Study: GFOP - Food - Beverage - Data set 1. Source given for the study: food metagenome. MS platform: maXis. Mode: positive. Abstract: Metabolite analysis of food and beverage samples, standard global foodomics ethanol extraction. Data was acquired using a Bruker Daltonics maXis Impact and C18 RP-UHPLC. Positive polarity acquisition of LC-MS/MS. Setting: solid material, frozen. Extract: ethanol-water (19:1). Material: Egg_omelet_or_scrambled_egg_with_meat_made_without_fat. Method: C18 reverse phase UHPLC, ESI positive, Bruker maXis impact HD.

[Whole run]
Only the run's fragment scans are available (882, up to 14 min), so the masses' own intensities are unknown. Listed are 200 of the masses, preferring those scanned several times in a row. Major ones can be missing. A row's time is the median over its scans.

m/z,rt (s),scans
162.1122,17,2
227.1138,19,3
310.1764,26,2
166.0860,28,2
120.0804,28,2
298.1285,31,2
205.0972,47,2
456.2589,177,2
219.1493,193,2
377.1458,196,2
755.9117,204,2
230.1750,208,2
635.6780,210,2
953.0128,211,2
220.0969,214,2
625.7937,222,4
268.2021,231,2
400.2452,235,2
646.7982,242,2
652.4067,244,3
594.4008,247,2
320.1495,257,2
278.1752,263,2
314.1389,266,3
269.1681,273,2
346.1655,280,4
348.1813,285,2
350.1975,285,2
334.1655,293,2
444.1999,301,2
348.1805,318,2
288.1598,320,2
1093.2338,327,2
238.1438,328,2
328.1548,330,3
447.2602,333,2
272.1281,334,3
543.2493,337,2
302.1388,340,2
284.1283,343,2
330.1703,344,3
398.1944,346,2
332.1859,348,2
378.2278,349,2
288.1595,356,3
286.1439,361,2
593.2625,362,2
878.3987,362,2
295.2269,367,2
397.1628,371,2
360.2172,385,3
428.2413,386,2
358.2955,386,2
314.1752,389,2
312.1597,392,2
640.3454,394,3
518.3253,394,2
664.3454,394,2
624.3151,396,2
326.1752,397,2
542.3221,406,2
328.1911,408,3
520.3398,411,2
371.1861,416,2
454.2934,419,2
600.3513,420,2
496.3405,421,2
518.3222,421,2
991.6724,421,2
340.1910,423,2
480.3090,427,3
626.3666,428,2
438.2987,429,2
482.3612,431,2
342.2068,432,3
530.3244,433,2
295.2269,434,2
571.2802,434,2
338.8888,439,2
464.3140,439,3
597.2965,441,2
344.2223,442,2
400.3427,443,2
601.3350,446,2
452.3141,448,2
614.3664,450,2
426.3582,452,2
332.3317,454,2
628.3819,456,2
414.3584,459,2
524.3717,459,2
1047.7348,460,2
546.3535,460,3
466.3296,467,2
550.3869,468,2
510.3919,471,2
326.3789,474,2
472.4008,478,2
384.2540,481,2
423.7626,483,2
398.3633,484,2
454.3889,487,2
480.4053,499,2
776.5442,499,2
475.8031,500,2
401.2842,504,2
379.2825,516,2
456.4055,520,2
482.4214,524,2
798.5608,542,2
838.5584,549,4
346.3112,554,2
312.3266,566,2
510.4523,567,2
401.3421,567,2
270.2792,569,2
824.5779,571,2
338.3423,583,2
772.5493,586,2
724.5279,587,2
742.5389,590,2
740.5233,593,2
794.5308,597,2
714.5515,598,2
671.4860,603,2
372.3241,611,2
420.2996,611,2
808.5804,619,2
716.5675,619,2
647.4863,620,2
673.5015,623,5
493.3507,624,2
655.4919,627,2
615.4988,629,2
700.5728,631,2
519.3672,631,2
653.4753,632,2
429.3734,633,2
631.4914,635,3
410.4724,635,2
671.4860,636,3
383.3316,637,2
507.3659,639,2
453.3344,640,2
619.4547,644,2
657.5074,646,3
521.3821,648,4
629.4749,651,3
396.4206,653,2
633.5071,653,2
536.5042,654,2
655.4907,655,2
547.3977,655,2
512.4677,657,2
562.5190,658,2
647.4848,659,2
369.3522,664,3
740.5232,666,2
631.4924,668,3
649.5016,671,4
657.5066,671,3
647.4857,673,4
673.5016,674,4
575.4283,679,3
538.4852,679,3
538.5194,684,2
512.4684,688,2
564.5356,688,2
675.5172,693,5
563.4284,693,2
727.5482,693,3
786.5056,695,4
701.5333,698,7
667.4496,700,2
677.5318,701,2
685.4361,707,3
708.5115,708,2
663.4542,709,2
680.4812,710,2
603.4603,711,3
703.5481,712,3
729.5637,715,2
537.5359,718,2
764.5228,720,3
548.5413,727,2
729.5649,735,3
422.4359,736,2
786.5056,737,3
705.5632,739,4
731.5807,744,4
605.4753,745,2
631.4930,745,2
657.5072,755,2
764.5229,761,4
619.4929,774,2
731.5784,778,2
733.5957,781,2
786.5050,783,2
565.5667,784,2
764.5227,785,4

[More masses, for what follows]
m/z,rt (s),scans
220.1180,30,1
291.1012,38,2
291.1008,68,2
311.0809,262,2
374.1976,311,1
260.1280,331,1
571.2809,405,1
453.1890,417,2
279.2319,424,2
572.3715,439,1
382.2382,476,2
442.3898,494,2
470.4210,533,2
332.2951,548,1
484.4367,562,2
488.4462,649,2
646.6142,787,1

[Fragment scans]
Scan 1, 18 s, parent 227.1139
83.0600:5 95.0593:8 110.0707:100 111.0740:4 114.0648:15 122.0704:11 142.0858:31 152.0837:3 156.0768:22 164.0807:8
[M+H]+ of C9H14N4O3. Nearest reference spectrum Carnosine, NCCC(O)=NC(Cc1cnc[nH]1)C(=O)O; the fit is partial, so an isomer is as likely. (Peptidomimetics)

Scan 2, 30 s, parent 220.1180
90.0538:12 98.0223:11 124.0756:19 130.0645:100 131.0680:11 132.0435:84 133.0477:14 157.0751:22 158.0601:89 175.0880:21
[M+H]+ of C9H17NO5, probably pantothenic acid, CC(C)(CO)C(O)C(=O)NCCC(=O)O. A better scan would help confirm this.
Chance of each structure for C9H17NO5 [M+H]+:
pantothenic acid, CC(C)(CO)C(O)C(=O)NCCC(=O)O 76%
3-[(3,5-dihydroxy-3-methylpentanoyl)amino]propanoic acid, CC(O)(CCO)CC(=O)NCCC(=O)O 3%
not listed 21%

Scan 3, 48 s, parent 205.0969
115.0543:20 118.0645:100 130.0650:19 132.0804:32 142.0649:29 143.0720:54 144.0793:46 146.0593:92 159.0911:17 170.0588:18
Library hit: Tryptophan; C11H12N2O2; [M+H]+; C(=O)(O)C(N)Cc1c[nH]c2ccccc12. (Organoheterocyclic compounds / Indoles and derivatives)

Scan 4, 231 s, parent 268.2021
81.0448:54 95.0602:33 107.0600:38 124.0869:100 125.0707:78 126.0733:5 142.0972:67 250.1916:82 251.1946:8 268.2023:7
Tentatively CCCCCCCC(=O)NC(CO)Cc1cnc[nH]1 (C14H25N3O2, [M+H]+). Class: Fatty Acyls.
Chance of each structure for C14H25N3O2 [M+H]+:
CCCCCCCC(=O)NC(CO)Cc1cnc[nH]1 64%
not listed 36%

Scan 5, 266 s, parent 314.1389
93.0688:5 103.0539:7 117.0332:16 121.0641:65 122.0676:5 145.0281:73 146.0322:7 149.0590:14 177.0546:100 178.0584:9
Putatively feruloyltyramine (C18H19NO4, [M+H]+): COc1cc(C=CC(=O)NCCc2ccc(O)cc2)ccc1O. (Phenols)

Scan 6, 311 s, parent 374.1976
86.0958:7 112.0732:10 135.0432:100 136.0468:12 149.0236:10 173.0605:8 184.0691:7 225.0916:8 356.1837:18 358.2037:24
Tentatively O=C(C=CC=CCCC(O)C(O)c1ccc2c(c1)OCO2)N1CCCCC1 (C21H27NO5, [M+H]+). Class: Benzodioxoles.
Chance of each structure for C21H27NO5 [M+H]+:
O=C(C=CC=CCCC(O)C(O)c1ccc2c(c1)OCO2)N1CCCCC1 52%
not listed 48%

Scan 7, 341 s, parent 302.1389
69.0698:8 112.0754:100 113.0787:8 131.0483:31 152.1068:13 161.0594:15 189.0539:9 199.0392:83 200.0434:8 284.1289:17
[M+H]+ of C17H19NO4; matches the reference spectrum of O=C(C1OC1C=Cc1ccc2c(c1)OCO2)N1CCCCC1. Class: Organoheterocyclic compounds / Benzodioxoles.

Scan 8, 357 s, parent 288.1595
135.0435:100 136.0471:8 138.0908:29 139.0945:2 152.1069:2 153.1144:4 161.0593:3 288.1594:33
C17H21NO3, seen as [M+H]+. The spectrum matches Piperanine, O=C(C=CCCc1ccc2c(c1)OCO2)N1CCCCC1 (MSI level 2). Belongs to Benzodioxoles.

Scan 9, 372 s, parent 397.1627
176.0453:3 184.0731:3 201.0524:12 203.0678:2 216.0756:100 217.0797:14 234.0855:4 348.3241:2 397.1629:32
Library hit: 4-[2-(2,6-dimethoxy-4-prop-2-enylphenoxy)-1-hydroxypropyl]-2-methoxyphenol; C21H26O6; [M+Na]+; C=CCc1cc(OC)c(OC(C)C(O)c2ccc(O)c(OC)c2)c(OC)c1. Isomers are not excluded. Compound class: Lignans, neolignans and related compounds.

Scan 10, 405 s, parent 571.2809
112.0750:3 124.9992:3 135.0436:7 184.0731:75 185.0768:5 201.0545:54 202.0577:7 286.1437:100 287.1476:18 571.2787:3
Tentative: Piperine (C17H19NO3, [2M+H]+), O=C(C=CC=Cc1ccc2c(c1)OCO2)N1CCCCC1, or a close isomer. Compound class: Alkaloids and derivatives.

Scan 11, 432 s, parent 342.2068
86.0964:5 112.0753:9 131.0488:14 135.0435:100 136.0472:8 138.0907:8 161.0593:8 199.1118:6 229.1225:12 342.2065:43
Level 2: Pipernonaline | C21H27NO3 | [M+H]+ | O=C(C=CCCCCC=Cc1ccc2c(c1)OCO2)N1CCCCC1 Isomers are not excluded. Belongs to Benzodioxoles.

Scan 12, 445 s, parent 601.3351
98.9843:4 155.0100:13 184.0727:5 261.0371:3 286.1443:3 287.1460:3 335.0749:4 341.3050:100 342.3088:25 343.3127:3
Likely the lipid LPI 18:0 (C27H53O12P, [M+H]+).

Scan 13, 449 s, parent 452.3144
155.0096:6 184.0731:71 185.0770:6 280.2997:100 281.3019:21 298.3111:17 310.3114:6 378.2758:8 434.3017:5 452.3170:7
Likely the lipid LPE O-17:1 (C22H46NO6P, [M+H]+).

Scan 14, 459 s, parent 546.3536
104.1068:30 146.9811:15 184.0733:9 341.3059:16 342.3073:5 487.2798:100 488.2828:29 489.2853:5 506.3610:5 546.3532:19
[M+Na]+ of LPC 18:0, C26H54NO7P; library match, given at the level the spectrum supports. The spectrum gives chain length, not branching or attachment site. Class: lysophosphatidylcholine.

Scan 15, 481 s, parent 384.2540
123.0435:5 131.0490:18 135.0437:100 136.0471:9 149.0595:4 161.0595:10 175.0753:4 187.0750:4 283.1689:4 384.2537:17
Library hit: guineensine; C24H33NO3; [M+H]+; CC(C)CNC(=O)C=CC=CCCCCCCC=Cc1ccc2c(c1)OCO2. Branching and double-bond position are not determined by this spectrum. Belongs to Benzodioxoles.

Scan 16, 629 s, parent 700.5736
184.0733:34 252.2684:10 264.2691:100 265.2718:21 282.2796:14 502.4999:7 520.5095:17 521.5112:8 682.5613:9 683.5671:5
Lipid: HexCer 18:1;O2/16:0 (C40H77NO8, [M+H]+).

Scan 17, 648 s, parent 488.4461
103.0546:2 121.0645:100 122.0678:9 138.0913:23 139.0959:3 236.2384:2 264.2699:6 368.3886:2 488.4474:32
[M+H]+ of N-Tetracosanoyltyramine (C32H57NO2); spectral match. CCCCCCCCCCCCCCCCCCCCCCCC(=O)NCCc1ccc(O)cc1 Branching and double-bond position are not determined by this spectrum. Class: Phenols.

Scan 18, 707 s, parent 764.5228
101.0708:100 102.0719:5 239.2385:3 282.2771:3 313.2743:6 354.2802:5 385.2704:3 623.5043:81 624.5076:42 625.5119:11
Lipid: PE 38:6 (C43H74NO8P, [M+H]+).

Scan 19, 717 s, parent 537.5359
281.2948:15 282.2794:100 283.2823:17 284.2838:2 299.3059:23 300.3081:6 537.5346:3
Tentatively N-[2-(hexadecanoylamino)ethyl]hexadecanamide, CCCCCCCCCCCCCCCC(=O)NCCNC(=O)CCCCCCCCCCCCCCC or a related isomer (C34H68N2O2, [M+H]+). Class: Fatty Acyls.

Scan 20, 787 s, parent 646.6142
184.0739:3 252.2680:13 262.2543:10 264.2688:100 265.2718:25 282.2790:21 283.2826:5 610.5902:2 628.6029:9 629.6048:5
Lipid: Cer 18:1;O2/24:2 (C42H79NO3, [M+H]+).

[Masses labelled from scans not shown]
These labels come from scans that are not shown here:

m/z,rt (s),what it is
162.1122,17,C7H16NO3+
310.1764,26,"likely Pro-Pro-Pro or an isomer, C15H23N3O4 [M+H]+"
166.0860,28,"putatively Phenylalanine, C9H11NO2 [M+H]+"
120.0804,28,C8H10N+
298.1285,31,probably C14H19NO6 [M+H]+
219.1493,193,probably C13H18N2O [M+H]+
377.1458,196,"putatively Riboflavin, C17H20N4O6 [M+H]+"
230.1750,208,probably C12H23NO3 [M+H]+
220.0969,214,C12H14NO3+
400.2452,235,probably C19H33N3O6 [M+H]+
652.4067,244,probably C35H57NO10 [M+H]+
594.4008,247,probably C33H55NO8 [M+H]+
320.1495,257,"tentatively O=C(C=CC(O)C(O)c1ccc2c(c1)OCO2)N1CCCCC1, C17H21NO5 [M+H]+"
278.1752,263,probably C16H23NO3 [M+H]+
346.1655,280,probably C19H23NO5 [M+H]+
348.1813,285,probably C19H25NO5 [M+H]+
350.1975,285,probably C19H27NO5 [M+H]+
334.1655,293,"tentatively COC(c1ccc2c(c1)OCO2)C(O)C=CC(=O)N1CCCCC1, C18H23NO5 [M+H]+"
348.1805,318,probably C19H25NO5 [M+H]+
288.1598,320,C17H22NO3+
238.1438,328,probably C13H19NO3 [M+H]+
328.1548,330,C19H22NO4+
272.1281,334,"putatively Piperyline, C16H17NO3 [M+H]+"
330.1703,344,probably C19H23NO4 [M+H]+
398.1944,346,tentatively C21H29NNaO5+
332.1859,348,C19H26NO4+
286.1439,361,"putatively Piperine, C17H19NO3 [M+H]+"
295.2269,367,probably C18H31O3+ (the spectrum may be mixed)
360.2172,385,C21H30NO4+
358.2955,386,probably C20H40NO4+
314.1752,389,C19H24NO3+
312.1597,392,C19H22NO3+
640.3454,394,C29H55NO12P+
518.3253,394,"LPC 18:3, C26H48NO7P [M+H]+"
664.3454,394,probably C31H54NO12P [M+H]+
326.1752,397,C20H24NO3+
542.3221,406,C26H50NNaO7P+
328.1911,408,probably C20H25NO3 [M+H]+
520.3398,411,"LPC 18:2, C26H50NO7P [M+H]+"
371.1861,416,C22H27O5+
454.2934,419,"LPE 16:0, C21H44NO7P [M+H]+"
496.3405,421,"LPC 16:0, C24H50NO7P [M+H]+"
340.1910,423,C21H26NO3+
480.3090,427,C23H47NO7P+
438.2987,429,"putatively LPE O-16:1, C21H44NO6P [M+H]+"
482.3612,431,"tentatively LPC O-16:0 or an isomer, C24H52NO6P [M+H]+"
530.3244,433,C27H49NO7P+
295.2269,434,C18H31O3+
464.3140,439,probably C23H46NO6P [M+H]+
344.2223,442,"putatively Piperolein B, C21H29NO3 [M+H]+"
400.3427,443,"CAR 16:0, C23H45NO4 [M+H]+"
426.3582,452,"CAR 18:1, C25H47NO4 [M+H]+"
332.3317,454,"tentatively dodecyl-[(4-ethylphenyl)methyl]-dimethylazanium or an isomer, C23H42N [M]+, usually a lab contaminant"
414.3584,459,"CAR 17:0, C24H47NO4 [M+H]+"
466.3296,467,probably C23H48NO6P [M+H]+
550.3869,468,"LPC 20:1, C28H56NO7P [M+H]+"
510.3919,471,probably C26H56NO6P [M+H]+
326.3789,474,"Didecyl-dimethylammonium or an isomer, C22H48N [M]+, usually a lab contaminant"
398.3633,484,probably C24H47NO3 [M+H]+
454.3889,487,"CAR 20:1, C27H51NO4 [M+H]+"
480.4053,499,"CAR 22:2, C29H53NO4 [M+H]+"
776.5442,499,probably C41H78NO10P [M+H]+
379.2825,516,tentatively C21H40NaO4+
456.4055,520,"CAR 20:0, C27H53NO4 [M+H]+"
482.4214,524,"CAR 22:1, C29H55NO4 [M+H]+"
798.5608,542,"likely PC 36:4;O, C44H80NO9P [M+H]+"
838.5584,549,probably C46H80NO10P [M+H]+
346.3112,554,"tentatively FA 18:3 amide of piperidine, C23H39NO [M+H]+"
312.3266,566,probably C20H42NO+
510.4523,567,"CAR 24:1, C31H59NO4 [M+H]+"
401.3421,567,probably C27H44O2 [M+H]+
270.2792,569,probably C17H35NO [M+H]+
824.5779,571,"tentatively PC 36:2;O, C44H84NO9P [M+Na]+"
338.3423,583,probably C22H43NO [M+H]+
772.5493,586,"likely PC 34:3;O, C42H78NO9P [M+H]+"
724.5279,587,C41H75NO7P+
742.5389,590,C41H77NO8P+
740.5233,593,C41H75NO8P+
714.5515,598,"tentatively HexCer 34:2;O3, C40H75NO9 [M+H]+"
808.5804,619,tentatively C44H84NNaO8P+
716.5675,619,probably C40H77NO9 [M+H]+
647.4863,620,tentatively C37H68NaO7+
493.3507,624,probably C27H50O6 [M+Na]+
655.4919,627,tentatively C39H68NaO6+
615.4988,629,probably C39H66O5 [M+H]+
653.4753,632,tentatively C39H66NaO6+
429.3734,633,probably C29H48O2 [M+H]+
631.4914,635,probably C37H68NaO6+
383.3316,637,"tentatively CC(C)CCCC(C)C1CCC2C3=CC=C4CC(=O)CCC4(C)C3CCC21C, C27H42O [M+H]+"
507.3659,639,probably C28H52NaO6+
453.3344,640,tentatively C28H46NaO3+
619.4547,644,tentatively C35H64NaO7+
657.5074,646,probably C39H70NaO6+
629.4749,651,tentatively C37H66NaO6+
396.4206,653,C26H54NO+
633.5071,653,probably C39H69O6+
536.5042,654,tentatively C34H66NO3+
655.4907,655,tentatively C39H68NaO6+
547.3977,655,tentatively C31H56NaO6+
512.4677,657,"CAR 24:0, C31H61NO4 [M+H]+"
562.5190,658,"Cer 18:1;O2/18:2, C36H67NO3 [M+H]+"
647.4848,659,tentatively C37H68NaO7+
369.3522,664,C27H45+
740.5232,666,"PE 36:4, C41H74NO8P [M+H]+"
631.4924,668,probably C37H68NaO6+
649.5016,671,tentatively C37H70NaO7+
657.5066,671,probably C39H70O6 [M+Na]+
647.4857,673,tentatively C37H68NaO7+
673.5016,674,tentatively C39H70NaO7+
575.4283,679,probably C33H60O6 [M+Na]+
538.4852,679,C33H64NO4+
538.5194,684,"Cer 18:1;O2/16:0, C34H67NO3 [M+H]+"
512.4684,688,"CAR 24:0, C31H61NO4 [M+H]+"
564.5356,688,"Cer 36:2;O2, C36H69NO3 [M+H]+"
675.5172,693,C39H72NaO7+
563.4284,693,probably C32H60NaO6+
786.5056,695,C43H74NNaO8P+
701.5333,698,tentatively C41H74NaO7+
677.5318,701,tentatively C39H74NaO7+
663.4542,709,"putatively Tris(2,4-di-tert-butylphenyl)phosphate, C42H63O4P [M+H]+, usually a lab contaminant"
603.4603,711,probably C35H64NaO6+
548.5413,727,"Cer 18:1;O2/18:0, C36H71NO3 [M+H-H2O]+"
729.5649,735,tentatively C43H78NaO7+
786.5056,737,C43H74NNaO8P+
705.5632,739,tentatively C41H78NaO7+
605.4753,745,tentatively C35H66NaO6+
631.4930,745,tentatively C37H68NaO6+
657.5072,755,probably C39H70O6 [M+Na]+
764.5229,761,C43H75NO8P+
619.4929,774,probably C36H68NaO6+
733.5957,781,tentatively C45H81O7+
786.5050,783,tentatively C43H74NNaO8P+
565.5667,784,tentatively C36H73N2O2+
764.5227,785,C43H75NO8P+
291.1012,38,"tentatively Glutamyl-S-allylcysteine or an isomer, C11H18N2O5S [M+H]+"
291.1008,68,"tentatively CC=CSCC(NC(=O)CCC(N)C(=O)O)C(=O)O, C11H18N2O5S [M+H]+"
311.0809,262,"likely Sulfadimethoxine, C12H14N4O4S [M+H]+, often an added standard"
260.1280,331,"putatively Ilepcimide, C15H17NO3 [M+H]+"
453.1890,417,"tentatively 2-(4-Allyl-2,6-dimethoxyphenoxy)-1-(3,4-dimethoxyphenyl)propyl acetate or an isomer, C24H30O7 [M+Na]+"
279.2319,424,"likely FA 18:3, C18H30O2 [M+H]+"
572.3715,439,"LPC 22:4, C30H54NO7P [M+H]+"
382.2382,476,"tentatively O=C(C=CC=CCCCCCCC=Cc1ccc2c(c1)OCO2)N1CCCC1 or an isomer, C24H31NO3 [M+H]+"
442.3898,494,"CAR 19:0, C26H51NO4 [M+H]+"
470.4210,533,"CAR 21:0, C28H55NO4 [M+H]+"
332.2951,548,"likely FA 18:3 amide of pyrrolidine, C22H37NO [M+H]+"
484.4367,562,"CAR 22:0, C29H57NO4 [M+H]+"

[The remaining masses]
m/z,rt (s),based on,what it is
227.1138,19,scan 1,"tentatively Carnosine or an isomer, C9H14N4O3 [M+H]+"
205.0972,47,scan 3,"putatively Tryptophan, C11H12N2O2 [M+H]+"
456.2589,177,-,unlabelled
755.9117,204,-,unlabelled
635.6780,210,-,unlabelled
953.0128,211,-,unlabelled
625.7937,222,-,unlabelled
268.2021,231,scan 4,"tentatively CCCCCCCC(=O)NC(CO)Cc1cnc[nH]1, C14H25N3O2 [M+H]+"
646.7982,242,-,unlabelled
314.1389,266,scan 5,"putatively feruloyltyramine, C18H19NO4 [M+H]+"
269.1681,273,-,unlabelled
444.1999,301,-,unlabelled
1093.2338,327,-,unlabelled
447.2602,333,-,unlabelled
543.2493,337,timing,probably [2M+H]+ of the molecule that gives 272.1281 (putatively Piperyline)
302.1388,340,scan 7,"putatively O=C(C1OC1C=Cc1ccc2c(c1)OCO2)N1CCCCC1, C17H19NO4 [M+H]+"
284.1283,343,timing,probably [M+H-H2O]+ of the molecule that gives 302.1388 (putatively O=C(C1OC1C=Cc1ccc2c(c1)OCO2)N1CCCCC1)
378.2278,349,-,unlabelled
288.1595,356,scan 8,"putatively Piperanine, C17H21NO3 [M+H]+"
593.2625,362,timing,probably [2M+Na]+ of the molecule that gives 286.1439 (putatively Piperine)
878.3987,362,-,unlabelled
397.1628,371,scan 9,"putatively 4-[2-(2,6-dimethoxy-4-prop-2-enylphenoxy)-1-hydroxypropyl]-2-methoxyphenol, C21H26O6 [M+Na]+"
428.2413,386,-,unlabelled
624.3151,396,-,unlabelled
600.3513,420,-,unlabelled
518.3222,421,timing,probably [M+Na]+ of the molecule that gives 496.3405 (LPC 16:0)
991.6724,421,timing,probably [2M+H]+ of the molecule that gives 496.3405 (LPC 16:0)
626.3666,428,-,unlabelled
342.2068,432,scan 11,"putatively Pipernonaline, C21H27NO3 [M+H]+"
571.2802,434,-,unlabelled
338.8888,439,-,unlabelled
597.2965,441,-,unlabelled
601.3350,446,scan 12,"likely LPI 18:0, C27H53O12P [M+H]+"
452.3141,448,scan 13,"likely LPE O-17:1, C22H46NO6P [M+H]+"
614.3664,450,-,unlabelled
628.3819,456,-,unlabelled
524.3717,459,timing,probably [M+H]+ of the molecule that gives 546.3535 (putatively LPC 18:0)
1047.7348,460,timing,probably [2M+H]+ of the molecule that gives 546.3535 (putatively LPC 18:0)
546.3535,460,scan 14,"putatively LPC 18:0, C26H54NO7P [M+Na]+"
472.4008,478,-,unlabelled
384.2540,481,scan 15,"putatively guineensine or an isomer, C24H33NO3 [M+H]+"
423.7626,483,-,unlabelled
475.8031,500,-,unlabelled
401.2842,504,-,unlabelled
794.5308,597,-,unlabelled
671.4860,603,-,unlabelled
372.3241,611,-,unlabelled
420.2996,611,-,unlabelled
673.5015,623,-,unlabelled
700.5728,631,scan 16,"HexCer 18:1;O2/16:0, C40H77NO8 [M+H]+"
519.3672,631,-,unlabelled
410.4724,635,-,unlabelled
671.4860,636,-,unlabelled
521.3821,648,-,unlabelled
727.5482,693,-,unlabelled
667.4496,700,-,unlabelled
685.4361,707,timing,"probably [M+Na]+ of the molecule that gives 663.4542 (putatively Tris(2,4-di-tert-butylphenyl)phosphate), usually a lab contaminant"
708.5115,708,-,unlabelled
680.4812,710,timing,"probably [M+NH4]+ of the molecule that gives 663.4542 (putatively Tris(2,4-di-tert-butylphenyl)phosphate), usually a lab contaminant"
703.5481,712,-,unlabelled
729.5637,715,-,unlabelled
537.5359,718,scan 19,"tentatively N-[2-(hexadecanoylamino)ethyl]hexadecanamide or an isomer, C34H68N2O2 [M+H]+, usually a lab contaminant"
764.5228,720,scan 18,"PE 38:6, C43H74NO8P [M+H]+"
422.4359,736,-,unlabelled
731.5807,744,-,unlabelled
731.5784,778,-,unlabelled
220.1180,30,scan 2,"likely pantothenic acid, C9H17NO5 [M+H]+"
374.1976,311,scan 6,"tentatively O=C(C=CC=CCCC(O)C(O)c1ccc2c(c1)OCO2)N1CCCCC1, C21H27NO5 [M+H]+"
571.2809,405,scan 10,"tentatively Piperine or an isomer, C17H19NO3 [2M+H]+"
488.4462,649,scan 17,"putatively N-Tetracosanoyltyramine or an isomer, C32H57NO2 [M+H]+"
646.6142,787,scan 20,"Cer 18:1;O2/24:2, C42H79NO3 [M+H]+"

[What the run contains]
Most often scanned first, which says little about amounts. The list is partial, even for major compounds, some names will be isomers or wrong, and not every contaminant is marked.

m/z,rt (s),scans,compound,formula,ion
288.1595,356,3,putatively Piperanine,C17H21NO3,[M+H]+
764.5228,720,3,PE 38:6,C43H74NO8P,[M+H]+
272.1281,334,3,putatively Piperyline,C16H17NO3,[M+H]+
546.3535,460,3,putatively LPC 18:0,C26H54NO7P,[M+Na]+
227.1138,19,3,tentatively Carnosine or an isomer,C9H14N4O3,[M+H]+
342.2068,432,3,putatively Pipernonaline,C21H27NO3,[M+H]+
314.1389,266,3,putatively feruloyltyramine,C18H19NO4,[M+H]+
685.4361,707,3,"putatively Tris(2,4-di-tert-butylphenyl)phosphate, usually a lab contaminant",C42H63O4P,probably [M+Na]+
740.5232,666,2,PE 36:4,C41H74NO8P,[M+H]+
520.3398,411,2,LPC 18:2,C26H50NO7P,[M+H]+
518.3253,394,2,LPC 18:3,C26H48NO7P,[M+H]+
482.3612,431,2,tentatively LPC O-16:0 or an isomer,C24H52NO6P,[M+H]+
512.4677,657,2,CAR 24:0,C31H61NO4,[M+H]+
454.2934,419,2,LPE 16:0,C21H44NO7P,[M+H]+
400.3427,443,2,CAR 16:0,C23H45NO4,[M+H]+
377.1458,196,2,putatively Riboflavin,C17H20N4O6,[M+H]+
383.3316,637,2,tentatively CC(C)CCCC(C)C1CCC2C3=CC=C4CC(=O)CCC4(C)C3CCC21C,C27H42O,[M+H]+
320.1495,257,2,tentatively O=C(C=CC(O)C(O)c1ccc2c(c1)OCO2)N1CCCCC1,C17H21NO5,[M+H]+
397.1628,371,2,"putatively 4-[2-(2,6-dimethoxy-4-prop-2-enylphenoxy)-1-hydroxypropyl]-2-methoxyphenol",C21H26O6,[M+Na]+
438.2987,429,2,putatively LPE O-16:1,C21H44NO6P,[M+H]+
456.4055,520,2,CAR 20:0,C27H53NO4,[M+H]+
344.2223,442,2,putatively Piperolein B,C21H29NO3,[M+H]+
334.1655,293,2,tentatively COC(c1ccc2c(c1)OCO2)C(O)C=CC(=O)N1CCCCC1,C18H23NO5,[M+H]+
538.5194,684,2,Cer 18:1;O2/16:0,C34H67NO3,[M+H]+
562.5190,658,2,Cer 18:1;O2/18:2,C36H67NO3,[M+H]+
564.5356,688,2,Cer 36:2;O2,C36H69NO3,[M+H]+
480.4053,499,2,CAR 22:2,C29H53NO4,[M+H]+
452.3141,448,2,likely LPE O-17:1,C22H46NO6P,[M+H]+
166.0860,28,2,putatively Phenylalanine,C9H11NO2,[M+H]+
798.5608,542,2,likely PC 36:4;O,C44H80NO9P,[M+H]+
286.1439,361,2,putatively Piperine,C17H19NO3,[M+H]+
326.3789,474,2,"Didecyl-dimethylammonium or an isomer, usually a lab contaminant",C22H48N,[M]+
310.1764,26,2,likely Pro-Pro-Pro or an isomer,C15H23N3O4,[M+H]+
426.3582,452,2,CAR 18:1,C25H47NO4,[M+H]+
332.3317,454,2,"tentatively dodecyl-[(4-ethylphenyl)methyl]-dimethylazanium or an isomer, usually a lab contaminant",C23H42N,[M]+
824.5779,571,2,tentatively PC 36:2;O,C44H84NO9P,[M+Na]+
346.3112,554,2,tentatively FA 18:3 amide of piperidine,C23H39NO,[M+H]+
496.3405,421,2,LPC 16:0,C24H50NO7P,[M+H]+
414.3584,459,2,CAR 17:0,C24H47NO4,[M+H]+
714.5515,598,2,tentatively HexCer 34:2;O3,C40H75NO9,[M+H]+
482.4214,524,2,CAR 22:1,C29H55NO4,[M+H]+
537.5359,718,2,"tentatively N-[2-(hexadecanoylamino)ethyl]hexadecanamide or an isomer, usually a lab contaminant",C34H68N2O2,[M+H]+
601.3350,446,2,likely LPI 18:0,C27H53O12P,[M+H]+
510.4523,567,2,CAR 24:1,C31H59NO4,[M+H]+
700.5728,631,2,HexCer 18:1;O2/16:0,C40H77NO8,[M+H]+
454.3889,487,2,CAR 20:1,C27H51NO4,[M+H]+
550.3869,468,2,LPC 20:1,C28H56NO7P,[M+H]+
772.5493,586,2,likely PC 34:3;O,C42H78NO9P,[M+H]+
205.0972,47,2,putatively Tryptophan,C11H12N2O2,[M+H]+
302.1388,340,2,putatively O=C(C1OC1C=Cc1ccc2c(c1)OCO2)N1CCCCC1,C17H19NO4,[M+H]+
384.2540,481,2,putatively guineensine or an isomer,C24H33NO3,[M+H]+
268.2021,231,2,tentatively CCCCCCCC(=O)NC(CO)Cc1cnc[nH]1,C14H25N3O2,[M+H]+
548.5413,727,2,Cer 18:1;O2/18:0,C36H71NO3,[M+H-H2O]+
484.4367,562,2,CAR 22:0,C29H57NO4,[M+H]+
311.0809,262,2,"likely Sulfadimethoxine, often an added standard",C12H14N4O4S,[M+H]+
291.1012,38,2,tentatively Glutamyl-S-allylcysteine or an isomer,C11H18N2O5S,[M+H]+
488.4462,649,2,putatively N-Tetracosanoyltyramine or an isomer,C32H57NO2,[M+H]+
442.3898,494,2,CAR 19:0,C26H51NO4,[M+H]+
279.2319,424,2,likely FA 18:3,C18H30O2,[M+H]+
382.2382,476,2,tentatively O=C(C=CC=CCCCCCCC=Cc1ccc2c(c1)OCO2)N1CCCC1 or an isomer,C24H31NO3,[M+H]+
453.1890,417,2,"tentatively 2-(4-Allyl-2,6-dimethoxyphenoxy)-1-(3,4-dimethoxyphenyl)propyl acetate or an isomer",C24H30O7,[M+Na]+
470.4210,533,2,CAR 21:0,C28H55NO4,[M+H]+
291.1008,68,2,tentatively CC=CSCC(NC(=O)CCC(N)C(=O)O)C(=O)O,C11H18N2O5S,[M+H]+
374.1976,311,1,tentatively O=C(C=CC=CCCC(O)C(O)c1ccc2c(c1)OCO2)N1CCCCC1,C21H27NO5,[M+H]+
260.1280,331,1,putatively Ilepcimide,C15H17NO3,[M+H]+
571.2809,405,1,tentatively Piperine or an isomer,C17H19NO3,[2M+H]+
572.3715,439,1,LPC 22:4,C30H54NO7P,[M+H]+
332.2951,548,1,likely FA 18:3 amide of pyrrolidine,C22H37NO,[M+H]+
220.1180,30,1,likely pantothenic acid,C9H17NO5,[M+H]+
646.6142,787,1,Cer 18:1;O2/24:2,C42H79NO3,[M+H]+